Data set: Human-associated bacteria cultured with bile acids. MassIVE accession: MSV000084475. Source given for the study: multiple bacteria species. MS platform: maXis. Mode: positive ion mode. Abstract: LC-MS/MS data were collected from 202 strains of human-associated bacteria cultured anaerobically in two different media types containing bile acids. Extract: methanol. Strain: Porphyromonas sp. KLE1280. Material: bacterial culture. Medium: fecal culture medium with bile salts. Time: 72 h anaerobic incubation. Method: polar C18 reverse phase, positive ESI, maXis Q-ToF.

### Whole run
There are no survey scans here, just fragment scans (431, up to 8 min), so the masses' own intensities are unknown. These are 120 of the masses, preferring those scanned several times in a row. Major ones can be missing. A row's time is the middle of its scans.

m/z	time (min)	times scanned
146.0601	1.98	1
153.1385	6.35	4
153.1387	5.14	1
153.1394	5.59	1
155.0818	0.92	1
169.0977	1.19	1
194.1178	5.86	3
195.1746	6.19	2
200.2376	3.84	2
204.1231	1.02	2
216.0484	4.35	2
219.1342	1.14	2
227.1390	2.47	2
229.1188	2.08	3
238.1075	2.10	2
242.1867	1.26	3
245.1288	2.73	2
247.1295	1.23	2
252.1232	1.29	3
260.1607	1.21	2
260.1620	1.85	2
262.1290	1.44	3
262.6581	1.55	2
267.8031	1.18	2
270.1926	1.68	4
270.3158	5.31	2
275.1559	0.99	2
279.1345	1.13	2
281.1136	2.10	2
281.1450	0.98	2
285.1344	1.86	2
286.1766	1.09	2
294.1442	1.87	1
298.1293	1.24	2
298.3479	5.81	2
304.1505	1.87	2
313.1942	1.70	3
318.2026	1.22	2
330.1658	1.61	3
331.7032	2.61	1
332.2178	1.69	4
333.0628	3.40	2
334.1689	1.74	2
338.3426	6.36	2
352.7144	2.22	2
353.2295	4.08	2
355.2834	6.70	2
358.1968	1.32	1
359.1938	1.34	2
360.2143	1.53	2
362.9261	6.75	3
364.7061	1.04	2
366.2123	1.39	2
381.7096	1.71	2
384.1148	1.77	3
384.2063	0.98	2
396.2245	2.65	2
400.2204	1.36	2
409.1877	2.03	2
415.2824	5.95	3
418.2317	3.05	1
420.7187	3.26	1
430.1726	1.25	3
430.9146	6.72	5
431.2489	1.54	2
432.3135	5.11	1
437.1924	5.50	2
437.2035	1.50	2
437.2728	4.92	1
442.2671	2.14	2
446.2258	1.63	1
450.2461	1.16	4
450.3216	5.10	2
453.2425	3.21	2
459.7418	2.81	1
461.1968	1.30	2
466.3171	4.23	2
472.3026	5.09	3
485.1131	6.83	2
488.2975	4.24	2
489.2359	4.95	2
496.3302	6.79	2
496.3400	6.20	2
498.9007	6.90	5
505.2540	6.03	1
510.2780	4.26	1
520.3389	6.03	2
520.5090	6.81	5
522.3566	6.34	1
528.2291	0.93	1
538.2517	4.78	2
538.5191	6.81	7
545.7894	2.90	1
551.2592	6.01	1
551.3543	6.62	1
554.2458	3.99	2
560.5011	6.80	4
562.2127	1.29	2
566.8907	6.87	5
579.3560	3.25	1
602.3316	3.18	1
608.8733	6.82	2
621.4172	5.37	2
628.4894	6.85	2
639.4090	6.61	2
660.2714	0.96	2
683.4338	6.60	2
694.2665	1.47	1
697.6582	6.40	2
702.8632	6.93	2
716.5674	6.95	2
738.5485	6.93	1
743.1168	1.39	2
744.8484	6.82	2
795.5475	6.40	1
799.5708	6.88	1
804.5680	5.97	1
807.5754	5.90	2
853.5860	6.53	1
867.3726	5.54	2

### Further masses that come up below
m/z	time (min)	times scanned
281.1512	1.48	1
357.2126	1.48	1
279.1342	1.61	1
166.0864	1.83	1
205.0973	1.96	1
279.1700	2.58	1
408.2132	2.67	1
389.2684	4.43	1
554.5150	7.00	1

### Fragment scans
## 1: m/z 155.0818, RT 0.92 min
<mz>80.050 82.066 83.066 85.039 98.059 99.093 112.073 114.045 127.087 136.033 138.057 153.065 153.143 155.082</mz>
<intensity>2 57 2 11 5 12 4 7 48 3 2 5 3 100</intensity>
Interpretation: [M+H]+ of C7H10N2O2; probably Cyclo-prolylglycine, O=C1NCC(=O)N2CCCC12 or a near isomer. Confidence 0.79. Class: Carboxylic acids and derivatives.
Fragment ions: 155.082 C7H11N2O2+ precursor | 127.087 C6H11N2O+ | 99.093 C5H11N2+ | 85.039 C3H5N2O+ | 82.066 C5H8N+

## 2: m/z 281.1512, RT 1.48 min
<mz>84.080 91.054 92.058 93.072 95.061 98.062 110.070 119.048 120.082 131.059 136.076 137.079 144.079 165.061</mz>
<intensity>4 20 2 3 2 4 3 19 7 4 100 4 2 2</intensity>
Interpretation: Formula C14H20N2O4, ion [M+H]+. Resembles Tyrosyl-Valine (CC(C)C(NC(=O)C(N)Cc1ccc(O)cc1)C(=O)O) but not peak for peak; possibly an isomer. (Organic acids and derivatives / Carboxylic acids and derivatives).
Fragment ions: 136.076 C8H10NO+ | 120.082 C8H10N+ | 119.048 C8H7O+ | 91.054 C7H7+ | 84.080 C5H10N+

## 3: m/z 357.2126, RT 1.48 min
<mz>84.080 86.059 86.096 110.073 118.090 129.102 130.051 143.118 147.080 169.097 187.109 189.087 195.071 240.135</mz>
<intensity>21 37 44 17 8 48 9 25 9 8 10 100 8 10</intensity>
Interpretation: Tentatively Ile-Pro-Gln, CCC(C)C(N)C(=O)N1CCCC1C(=O)NC(CCC(N)=O)C(=O)O or a related isomer (C16H28N4O5, [M+H]+). This scan alone may not settle the call. Confidence 0.51.
Possible structures for C16H28N4O5 [M+H]+ (probability): Ile-Pro-Gln, CCC(C)C(N)C(=O)N1CCCC1C(=O)NC(CCC(N)=O)C(=O)O, p=0.31 | Leu-Pro-Gln, CC(C)CC(N)C(=O)N1CCCC1C(=O)NC(CCC(N)=O)C(=O)O, p=0.16 | not listed, p=0.53
Fragment ions: 240.135 C11H18N3O3+ | 189.087 C7H13N2O4+ | 187.109 C8H15N2O3+ | 169.097 C8H13N2O2+ | 147.080 C10H11O+ | 143.118 C7H15N2O+ | 130.051 C5H8NO3+ | 129.102 C6H13N2O+ | 86.096 C5H12N+

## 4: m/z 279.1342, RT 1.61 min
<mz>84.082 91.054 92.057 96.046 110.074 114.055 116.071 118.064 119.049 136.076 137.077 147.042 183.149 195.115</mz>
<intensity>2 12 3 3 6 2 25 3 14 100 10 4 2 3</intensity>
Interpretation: [M+H]+ of C14H18N2O4. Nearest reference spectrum tyrosyl-proline, O=C(O)C1CCCN1C(=O)C(N)Cc1ccc(O)cc1; the fit is partial, so an isomer is as likely. Class: Carboxylic acids and derivatives.
Fragment ions: 136.076 C8H10NO+ | 119.049 C8H7O+ | 116.071 C5H10NO2+ | 114.055 C5H8NO2+ | 91.054 C7H7+ | 84.082 C5H10N+

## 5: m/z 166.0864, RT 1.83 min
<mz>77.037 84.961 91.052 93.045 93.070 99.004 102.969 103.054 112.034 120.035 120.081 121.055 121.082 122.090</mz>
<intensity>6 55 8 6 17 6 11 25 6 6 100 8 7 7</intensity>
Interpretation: [M+H]+ of C9H11NO2; best candidate, uncertain: Phenylalanine, NC(Cc1ccccc1)C(=O)O. Confidence 0.59.
Possible structures for C9H11NO2 [M+H]+ (probability): Phenylalanine, NC(Cc1ccccc1)C(=O)O, p=0.59 | not listed, p=0.41
Fragment ions: 120.081 C8H10N+ | 103.054 C8H7+ | 93.070 C7H9+

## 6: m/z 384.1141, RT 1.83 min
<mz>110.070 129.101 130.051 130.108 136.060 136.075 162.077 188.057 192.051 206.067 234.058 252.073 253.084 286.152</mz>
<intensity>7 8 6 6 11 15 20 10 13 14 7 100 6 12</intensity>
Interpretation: [M+H]+ of C14H17N5O8; best candidate, uncertain: S-N6-succinyladenosine, O=C(O)CC(Nc1ncnc2c1ncn2C1OC(CO)C(O)C1O)C(=O)O. Confidence 0.67. Class: Purine nucleosides.
Possible structures for C14H17N5O8 [M+H]+ (probability): S-N6-succinyladenosine, O=C(O)CC(Nc1ncnc2c1ncn2C1OC(CO)C(O)C1O)C(=O)O, p=0.67 | not listed, p=0.33
Fragment ions: 252.073 C9H10N5O4+ | 192.051 C6H10NO6+ | 188.057 C8H6N5O+ | 136.075 C8H10NO+ | 136.060 C4H10NO4+

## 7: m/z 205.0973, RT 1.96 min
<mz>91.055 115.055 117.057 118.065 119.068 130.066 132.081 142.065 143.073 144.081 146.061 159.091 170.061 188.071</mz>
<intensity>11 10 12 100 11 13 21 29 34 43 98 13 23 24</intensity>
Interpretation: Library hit: Tryptophan; C11H12N2O2; [M+H]+; NC(Cc1c[nH]c2ccccc12)C(=O)O. Class: Indoles and derivatives.
Fragment ions: 188.071 C11H10NO2+ | 170.061 C11H8NO+ | 159.091 C10H11N2+ tryptophan immonium | 146.061 C9H8NO+ | 144.081 C10H10N+ | 143.073 C10H9N+• | 142.065 C10H8N+ | 132.081 C9H10N+ | 130.066 C9H8N+ indolylmethyl (quinolinium) | 118.065 C8H8N+ | 117.057 C8H7N+• | 115.055 C9H7+ | 91.055 C7H7+

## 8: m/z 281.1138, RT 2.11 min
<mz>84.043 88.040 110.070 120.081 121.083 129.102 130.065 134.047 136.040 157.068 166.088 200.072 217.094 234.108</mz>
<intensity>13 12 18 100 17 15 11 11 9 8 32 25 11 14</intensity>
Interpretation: Tentatively Asp-Phe, NC(CC(=O)O)C(=O)NC(Cc1ccccc1)C(=O)O or a related isomer (C13H16N2O5, [M+H]+). Confidence 0.58. Class: Carboxylic acids and derivatives.
Fragment ions: 200.072 C12H10NO2+ | 136.040 C7H6NO2+ | 134.047 C7H6N2O+• | 130.065 C9H8N+ | 129.102 C6H13N2O+ | 120.081 C8H10N+ | 88.040 C3H6NO2+

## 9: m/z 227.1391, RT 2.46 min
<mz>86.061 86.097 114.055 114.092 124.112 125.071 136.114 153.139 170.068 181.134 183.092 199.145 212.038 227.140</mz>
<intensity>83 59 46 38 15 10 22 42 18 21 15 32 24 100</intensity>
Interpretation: C11H18N2O3, [M+H]+: cyclo(L-Leu-L-4-Hyp) or an isomer (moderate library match). CC(C)CC1NC(=O)C2CC(O)CN2C1=O. Class: Carboxylic acids and derivatives.
Fragment ions: 227.140 C11H19N2O3+ precursor | 199.145 C10H19N2O2+ | 181.134 C10H17N2O+ | 170.068 C7H10N2O3+• | 153.139 C9H17N2+ | 124.112 C8H14N+ | 114.092 C6H12NO+ | 114.055 C5H8NO2+ | 86.097 C5H12N+ | 86.061 C4H8NO+

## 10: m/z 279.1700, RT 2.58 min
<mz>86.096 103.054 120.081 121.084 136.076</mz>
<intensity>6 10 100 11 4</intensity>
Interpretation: Tentatively H-Phe-Leu-OH, CC(C)CC(NC(=O)C(N)Cc1ccccc1)C(=O)O or a related isomer (C15H22N2O3, [M+H]+). Confidence 0.54. Class: Carboxylic acids and derivatives.
Fragment ions: 120.081 C8H10N+ | 103.054 C8H7+ | 86.096 C5H12N+

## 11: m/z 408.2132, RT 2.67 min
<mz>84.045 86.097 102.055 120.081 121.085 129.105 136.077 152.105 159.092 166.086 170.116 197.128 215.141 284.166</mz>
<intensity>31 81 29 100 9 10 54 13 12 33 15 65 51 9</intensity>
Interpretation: Tentatively Glu-Leu-Phe, CC(C)CC(NC(=O)C(N)CCC(=O)O)C(=O)NC(Cc1ccccc1)C(=O)O or a related isomer (C20H29N3O6, [M+H]+). Confidence 0.56. Class: Polypeptides.
Fragment ions: 284.166 C18H22NO2+ | 215.141 C10H19N2O3+ | 197.128 C10H17N2O2+ | 159.092 C10H11N2+ | 136.077 C8H10NO+ | 120.081 C8H10N+ | 102.055 C4H8NO2+ | 86.097 C5H12N+ | 84.045 C4H6NO+

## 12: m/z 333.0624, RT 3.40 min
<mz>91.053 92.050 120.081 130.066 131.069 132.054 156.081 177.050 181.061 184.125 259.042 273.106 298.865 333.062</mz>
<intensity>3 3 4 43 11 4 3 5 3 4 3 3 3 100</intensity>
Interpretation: [M+Na]+ of C12H14N4O4S; probably Sulfadimethoxine, COc1cc(NS(=O)(=O)c2ccc(N)cc2)nc(OC)n1 or a near isomer. This ion alone may not settle the call. Confidence 0.75.
Fragment ions: 333.062 C12H14N4NaO4S+ precursor | 181.061 C8H9N2O3+ | 156.081 C11H10N+ | 132.054 C5H7N3Na+ | 130.066 C9H8N+ | 120.081 C8H10N+ | 92.050 C6H6N+

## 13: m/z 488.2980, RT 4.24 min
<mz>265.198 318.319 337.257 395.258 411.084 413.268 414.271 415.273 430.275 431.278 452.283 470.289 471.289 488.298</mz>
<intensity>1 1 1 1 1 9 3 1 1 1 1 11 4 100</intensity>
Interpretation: Tentatively glycocholic acid, CC(CCC(=O)NCC(=O)O)C1CCC2C3C(O)CC4CC(O)CCC4(C)C3CC(O)C12C or a related isomer (C26H43NO6, [M+Na]+). Confidence 0.63. Class: Steroids and steroid derivatives. This scan alone may not settle the call.
Possible structures for C26H43NO6 [M+Na]+ (probability): glycocholic acid, CC(CCC(=O)NCC(=O)O)C1CCC2C3C(O)CC4CC(O)CCC4(C)C3CC(O)C12C, p=0.09 | CC(CCC(=O)NCC(=O)O)C1CCC2C3CC(O)C4CC(O)CCC4(C)C3CC(O)C12C, p=0.05 | CNC(=O)OC1CCC2(C)C(C1)CC(O)C1C2CC(O)C2(C)C(C(C)CCC(=O)O)CCC12, p=0.05 | CC(CCC(=O)NCC(=O)O)C1CCC2C3(O)CCC4CC(O)CCC4(C)C3CC(O)C12C, p=0.04 | CC(CCC(=O)O)C1CCC2C3C(O)CC4CC(OC(=O)CN)CCC4(C)C3CC(O)C12C, p=0.04 | not listed, p=0.73
Fragment ions: 488.298 C26H43NNaO6+ precursor | 470.289 C26H41NNaO5+ | 413.268 C24H38NaO4+

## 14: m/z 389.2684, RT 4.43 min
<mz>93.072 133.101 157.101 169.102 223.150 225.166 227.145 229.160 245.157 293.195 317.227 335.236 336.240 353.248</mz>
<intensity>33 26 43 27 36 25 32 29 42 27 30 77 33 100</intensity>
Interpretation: Likely 7-Ketodeoxycholic acid, CC(CCC(=O)O)C1CCC2C3C(=O)CC4CC(O)CCC4(C)C3CC(O)C12C (C24H38O5, [M+H-H2O]+).

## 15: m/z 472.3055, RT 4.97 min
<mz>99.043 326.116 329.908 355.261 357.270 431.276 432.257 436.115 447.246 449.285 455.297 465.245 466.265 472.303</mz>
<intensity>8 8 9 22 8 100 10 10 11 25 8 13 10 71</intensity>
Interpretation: [M+Na]+ of C26H43NO5; probably glycodeoxycholic acid, CC(CCC(=O)NCC(=O)O)C1CCC2C3CCC4CC(O)CCC4(C)C3CC(O)C12C or a near isomer. This scan alone may not settle the call. Confidence 0.76.
Possible structures for C26H43NO5 [M+Na]+ (probability): glycodeoxycholic acid, CC(CCC(=O)NCC(=O)O)C1CCC2C3CCC4CC(O)CCC4(C)C3CC(O)C12C, p=0.28 | Glycohyodeoxycholic acid, CC(CCC(=O)NCC(=O)O)C1CCC2C3CC(O)C4CC(O)CCC4(C)C3CCC12C, p=0.04 | CC(CCC(=O)O)C1CCC2C3CCC4CC(OC(=O)CN)CCC4(C)C3CC(O)C12C, p=0.04 | not listed, p=0.64
Fragment ions: 472.303 C26H43NNaO5+ precursor | 431.276 C24H40NaO5+ | 355.261 C22H36NaO2+ | 99.043 C5H7O2+

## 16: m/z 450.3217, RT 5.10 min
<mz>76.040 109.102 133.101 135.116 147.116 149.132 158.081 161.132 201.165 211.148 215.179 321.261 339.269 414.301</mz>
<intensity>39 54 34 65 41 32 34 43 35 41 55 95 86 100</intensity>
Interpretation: Appears at about the same time as scan 15, and the two masses fit one molecule, C26H43NO5, as [M+Na]+ there and [M+H]+ here. From this scan alone: [M+H]+ of C26H43NO5: Glycoursodeoxycholic acid, CC(CCC(=O)NCC(=O)O)C1CCC2C3C(O)CC4CC(O)CCC4(C)C3CCC12C, or an isomer much like it. Confidence 0.97. Class: Steroids and steroid derivatives.
Possible structures for C26H43NO5 [M+H]+ (probability): Glycoursodeoxycholic acid, CC(CCC(=O)NCC(=O)O)C1CCC2C3C(O)CC4CC(O)CCC4(C)C3CCC12C, p=0.35 | glycodeoxycholic acid, CC(CCC(=O)NCC(=O)O)C1CCC2C3CCC4CC(O)CCC4(C)C3CC(O)C12C, p=0.10 | Glycohyodeoxycholic acid, CC(CCC(=O)NCC(=O)O)C1CCC2C3CC(O)C4CC(O)CCC4(C)C3CCC12C, p=0.05 | not listed, p=0.50
Fragment ions: 414.301 C26H40NO3+ | 339.269 C24H35O+ | 215.179 C16H23+ | 211.148 C16H19+ | 201.165 C15H21+ | 161.132 C12H17+ | 158.081 C7H12NO3+ | 135.116 C10H15+ | 133.101 C10H13+ | 109.102 C8H13+ | 76.040 C2H6NO2+

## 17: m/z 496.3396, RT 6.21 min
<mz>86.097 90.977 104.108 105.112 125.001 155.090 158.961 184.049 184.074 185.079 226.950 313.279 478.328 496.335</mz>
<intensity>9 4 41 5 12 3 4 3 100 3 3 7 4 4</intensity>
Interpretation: [M+H]+ of LPC 16:0, C24H50NO7P (rule-based lipid annotation).
Fragment ions: 184.074 C5H15NO4P+ | 104.108 C5H14NO+ | 86.097 C5H12N+

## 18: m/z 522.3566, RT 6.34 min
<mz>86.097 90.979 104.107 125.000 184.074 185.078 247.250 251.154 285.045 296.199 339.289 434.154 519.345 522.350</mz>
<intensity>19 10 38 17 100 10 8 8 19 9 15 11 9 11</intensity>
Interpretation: Fragments are those of a lysophosphatidylcholine. Mass fits LPC 18:1, C26H52NO7P, as [M+H]+.
Fragment ions: 339.289 C21H39O3+ | 296.199 C13H31NO4P+ | 184.074 C5H15NO4P+ | 125.000 C2H6O4P+ | 104.107 C5H14NO+ | 86.097 C5H12N+

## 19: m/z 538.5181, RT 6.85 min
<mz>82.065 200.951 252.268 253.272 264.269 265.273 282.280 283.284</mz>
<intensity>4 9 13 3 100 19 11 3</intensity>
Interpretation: Level 3: Cer 18:1;O2/16:0 | C34H67NO3 | [M+H]+.
Fragment ions: 282.280 C18H36NO+ | 264.269 C18H34N+ | 252.268 C17H34N+ | 82.065 C5H8N+

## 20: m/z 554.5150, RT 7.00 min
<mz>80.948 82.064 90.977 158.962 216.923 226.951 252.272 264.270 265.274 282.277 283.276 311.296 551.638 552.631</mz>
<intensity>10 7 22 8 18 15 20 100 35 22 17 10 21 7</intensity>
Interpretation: Probably Cer 34:1;O3, C34H67NO4, as [M+H]+.

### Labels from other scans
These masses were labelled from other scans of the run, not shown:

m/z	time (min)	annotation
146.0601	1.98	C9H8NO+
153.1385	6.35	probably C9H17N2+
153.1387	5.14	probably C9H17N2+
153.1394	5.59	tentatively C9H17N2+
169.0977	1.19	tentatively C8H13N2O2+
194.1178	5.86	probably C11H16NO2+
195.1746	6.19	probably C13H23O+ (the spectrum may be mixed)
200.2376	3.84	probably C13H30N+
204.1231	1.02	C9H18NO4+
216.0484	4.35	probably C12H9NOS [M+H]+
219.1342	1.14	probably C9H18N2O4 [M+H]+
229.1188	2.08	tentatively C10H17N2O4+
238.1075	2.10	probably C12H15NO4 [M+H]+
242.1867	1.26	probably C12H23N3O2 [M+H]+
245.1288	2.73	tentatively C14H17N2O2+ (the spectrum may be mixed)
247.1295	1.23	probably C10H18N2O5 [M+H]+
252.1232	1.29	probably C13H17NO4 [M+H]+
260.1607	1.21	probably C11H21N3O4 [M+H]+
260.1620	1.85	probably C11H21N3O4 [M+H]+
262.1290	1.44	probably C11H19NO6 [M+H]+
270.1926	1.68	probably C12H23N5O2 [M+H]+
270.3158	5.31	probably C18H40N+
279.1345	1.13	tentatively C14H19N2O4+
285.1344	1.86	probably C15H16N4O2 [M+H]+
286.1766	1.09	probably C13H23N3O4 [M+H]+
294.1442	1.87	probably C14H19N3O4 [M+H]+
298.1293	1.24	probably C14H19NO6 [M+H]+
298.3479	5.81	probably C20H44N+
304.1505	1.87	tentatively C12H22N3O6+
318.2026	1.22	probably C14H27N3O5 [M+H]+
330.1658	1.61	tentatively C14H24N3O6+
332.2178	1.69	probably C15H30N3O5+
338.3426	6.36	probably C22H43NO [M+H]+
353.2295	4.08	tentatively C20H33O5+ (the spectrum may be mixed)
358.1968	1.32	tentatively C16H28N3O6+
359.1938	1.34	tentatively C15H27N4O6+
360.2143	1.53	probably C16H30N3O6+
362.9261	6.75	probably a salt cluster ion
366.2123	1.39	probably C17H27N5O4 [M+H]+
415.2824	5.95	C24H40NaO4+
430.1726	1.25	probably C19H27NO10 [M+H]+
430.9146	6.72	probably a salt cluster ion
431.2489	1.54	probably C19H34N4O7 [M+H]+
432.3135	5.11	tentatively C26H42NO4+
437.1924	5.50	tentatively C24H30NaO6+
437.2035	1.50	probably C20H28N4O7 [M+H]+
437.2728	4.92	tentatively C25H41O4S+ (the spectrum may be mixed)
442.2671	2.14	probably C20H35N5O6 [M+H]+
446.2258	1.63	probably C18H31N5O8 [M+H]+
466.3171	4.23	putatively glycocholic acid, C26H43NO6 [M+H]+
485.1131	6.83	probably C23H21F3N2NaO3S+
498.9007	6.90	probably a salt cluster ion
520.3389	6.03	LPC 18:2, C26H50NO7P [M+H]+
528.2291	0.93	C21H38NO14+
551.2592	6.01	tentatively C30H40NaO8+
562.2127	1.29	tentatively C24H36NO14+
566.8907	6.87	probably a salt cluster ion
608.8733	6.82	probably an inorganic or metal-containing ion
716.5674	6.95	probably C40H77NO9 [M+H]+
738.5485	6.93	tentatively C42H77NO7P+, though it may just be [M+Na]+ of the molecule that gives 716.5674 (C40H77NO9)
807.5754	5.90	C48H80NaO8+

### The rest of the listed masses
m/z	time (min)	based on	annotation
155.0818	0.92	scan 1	likely Cyclo-prolylglycine or an isomer, C7H10N2O2 [M+H]+
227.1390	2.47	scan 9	tentatively cyclo(L-Leu-L-4-Hyp) or an isomer, C11H18N2O3 [M+H]+
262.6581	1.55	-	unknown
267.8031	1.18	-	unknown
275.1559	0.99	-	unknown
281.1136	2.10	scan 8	tentatively Asp-Phe or an isomer, C13H16N2O5 [M+H]+
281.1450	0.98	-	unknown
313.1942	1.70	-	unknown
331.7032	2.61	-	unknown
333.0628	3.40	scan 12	likely Sulfadimethoxine or an isomer, C12H14N4O4S [M+Na]+, often an added standard
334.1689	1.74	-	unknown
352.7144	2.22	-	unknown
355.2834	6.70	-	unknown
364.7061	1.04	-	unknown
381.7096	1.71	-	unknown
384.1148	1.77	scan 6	tentatively S-N6-succinyladenosine, C14H17N5O8 [M+H]+
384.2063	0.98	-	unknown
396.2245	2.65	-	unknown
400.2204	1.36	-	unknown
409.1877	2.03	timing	probably [2M+H]+ of the molecule that gives 205.0973 (putatively Tryptophan)
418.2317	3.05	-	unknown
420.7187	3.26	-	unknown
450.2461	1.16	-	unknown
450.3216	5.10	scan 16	Glycoursodeoxycholic acid or an isomer, C26H43NO5 [M+H]+
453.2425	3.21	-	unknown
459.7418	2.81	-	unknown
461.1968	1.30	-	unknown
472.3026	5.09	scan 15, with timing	likely glycodeoxycholic acid or an isomer, C26H43NO5 [M+Na]+, though it may just be [M+Na]+ of the molecule that gives 450.3216 (Glycoursodeoxycholic acid or an isomer)
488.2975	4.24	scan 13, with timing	probably [M+Na]+ of the molecule that gives 466.3171 (putatively glycocholic acid)
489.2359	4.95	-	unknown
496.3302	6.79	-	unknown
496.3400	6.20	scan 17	LPC 16:0, C24H50NO7P [M+H]+
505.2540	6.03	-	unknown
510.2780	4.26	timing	probably [M+2Na-H]+ of the molecule that gives 466.3171 (putatively glycocholic acid)
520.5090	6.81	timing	probably [M+H-H2O]+ of the molecule that gives 538.5191 (Cer 18:1;O2/16:0)
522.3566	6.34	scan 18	LPC 18:1, C26H52NO7P [M+H]+
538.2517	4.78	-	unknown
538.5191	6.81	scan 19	Cer 18:1;O2/16:0, C34H67NO3 [M+H]+
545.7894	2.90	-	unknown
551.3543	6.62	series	likely a PEG-type polymer or detergent, one of a series with steps of C2H4O
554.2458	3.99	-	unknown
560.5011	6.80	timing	probably [M+Na]+ of the molecule that gives 538.5191 (Cer 18:1;O2/16:0)
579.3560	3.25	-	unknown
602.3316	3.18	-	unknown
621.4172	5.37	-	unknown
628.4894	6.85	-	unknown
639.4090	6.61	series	likely a PEG-type polymer or detergent, one of a series with steps of C2H4O
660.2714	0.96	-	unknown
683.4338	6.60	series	likely a PEG-type polymer or detergent, one of a series with steps of C2H4O
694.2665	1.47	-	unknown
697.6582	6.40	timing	probably [2M+Na]+ of the molecule that gives 338.3426 (C22H43NO)
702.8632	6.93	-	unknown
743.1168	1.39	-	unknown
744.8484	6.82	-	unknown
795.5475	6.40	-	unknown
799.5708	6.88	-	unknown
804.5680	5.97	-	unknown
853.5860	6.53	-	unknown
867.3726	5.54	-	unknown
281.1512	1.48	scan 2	tentatively Tyrosyl-Valine or an isomer, C14H20N2O4 [M+H]+
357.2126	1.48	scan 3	tentatively Ile-Pro-Gln or an isomer, C16H28N4O5 [M+H]+
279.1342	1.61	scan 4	tentatively tyrosyl-proline or an isomer, C14H18N2O4 [M+H]+
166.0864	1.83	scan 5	tentatively Phenylalanine, C9H11NO2 [M+H]+
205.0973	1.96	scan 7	putatively Tryptophan, C11H12N2O2 [M+H]+
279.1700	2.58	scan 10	tentatively H-Phe-Leu-OH or an isomer, C15H22N2O3 [M+H]+
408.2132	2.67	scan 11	tentatively Glu-Leu-Phe or an isomer, C20H29N3O6 [M+H]+
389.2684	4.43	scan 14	likely 7-Ketodeoxycholic acid, C24H38O5 [M+H-H2O]+
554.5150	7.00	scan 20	likely Cer 34:1;O3, C34H67NO4 [M+H]+

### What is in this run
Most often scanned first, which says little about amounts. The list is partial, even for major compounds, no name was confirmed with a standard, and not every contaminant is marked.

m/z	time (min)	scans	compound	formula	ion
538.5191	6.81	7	Cer 18:1;O2/16:0	C34H67NO3	[M+H]+
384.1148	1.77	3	tentatively S-N6-succinyladenosine	C14H17N5O8	[M+H]+
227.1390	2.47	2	tentatively cyclo(L-Leu-L-4-Hyp) or an isomer	C11H18N2O3	[M+H]+
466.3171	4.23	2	putatively glycocholic acid	C26H43NO6	[M+H]+
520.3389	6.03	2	LPC 18:2	C26H50NO7P	[M+H]+
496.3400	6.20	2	LPC 16:0	C24H50NO7P	[M+H]+
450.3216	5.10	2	Glycoursodeoxycholic acid or an isomer	C26H43NO5	[M+H]+
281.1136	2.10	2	tentatively Asp-Phe or an isomer	C13H16N2O5	[M+H]+
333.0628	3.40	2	likely Sulfadimethoxine or an isomer, often an added standard	C12H14N4O4S	[M+Na]+
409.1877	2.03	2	putatively Tryptophan	C11H12N2O2	probably [2M+H]+
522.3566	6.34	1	LPC 18:1	C26H52NO7P	[M+H]+
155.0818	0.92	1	likely Cyclo-prolylglycine or an isomer	C7H10N2O2	[M+H]+
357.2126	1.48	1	tentatively Ile-Pro-Gln or an isomer	C16H28N4O5	[M+H]+
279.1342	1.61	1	tentatively tyrosyl-proline or an isomer	C14H18N2O4	[M+H]+
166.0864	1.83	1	tentatively Phenylalanine	C9H11NO2	[M+H]+
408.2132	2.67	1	tentatively Glu-Leu-Phe or an isomer	C20H29N3O6	[M+H]+
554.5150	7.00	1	likely Cer 34:1;O3	C34H67NO4	[M+H]+
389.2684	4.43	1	likely 7-Ketodeoxycholic acid	C24H38O5	[M+H-H2O]+
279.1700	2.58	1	tentatively H-Phe-Leu-OH or an isomer	C15H22N2O3	[M+H]+
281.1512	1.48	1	tentatively Tyrosyl-Valine or an isomer	C14H20N2O4	[M+H]+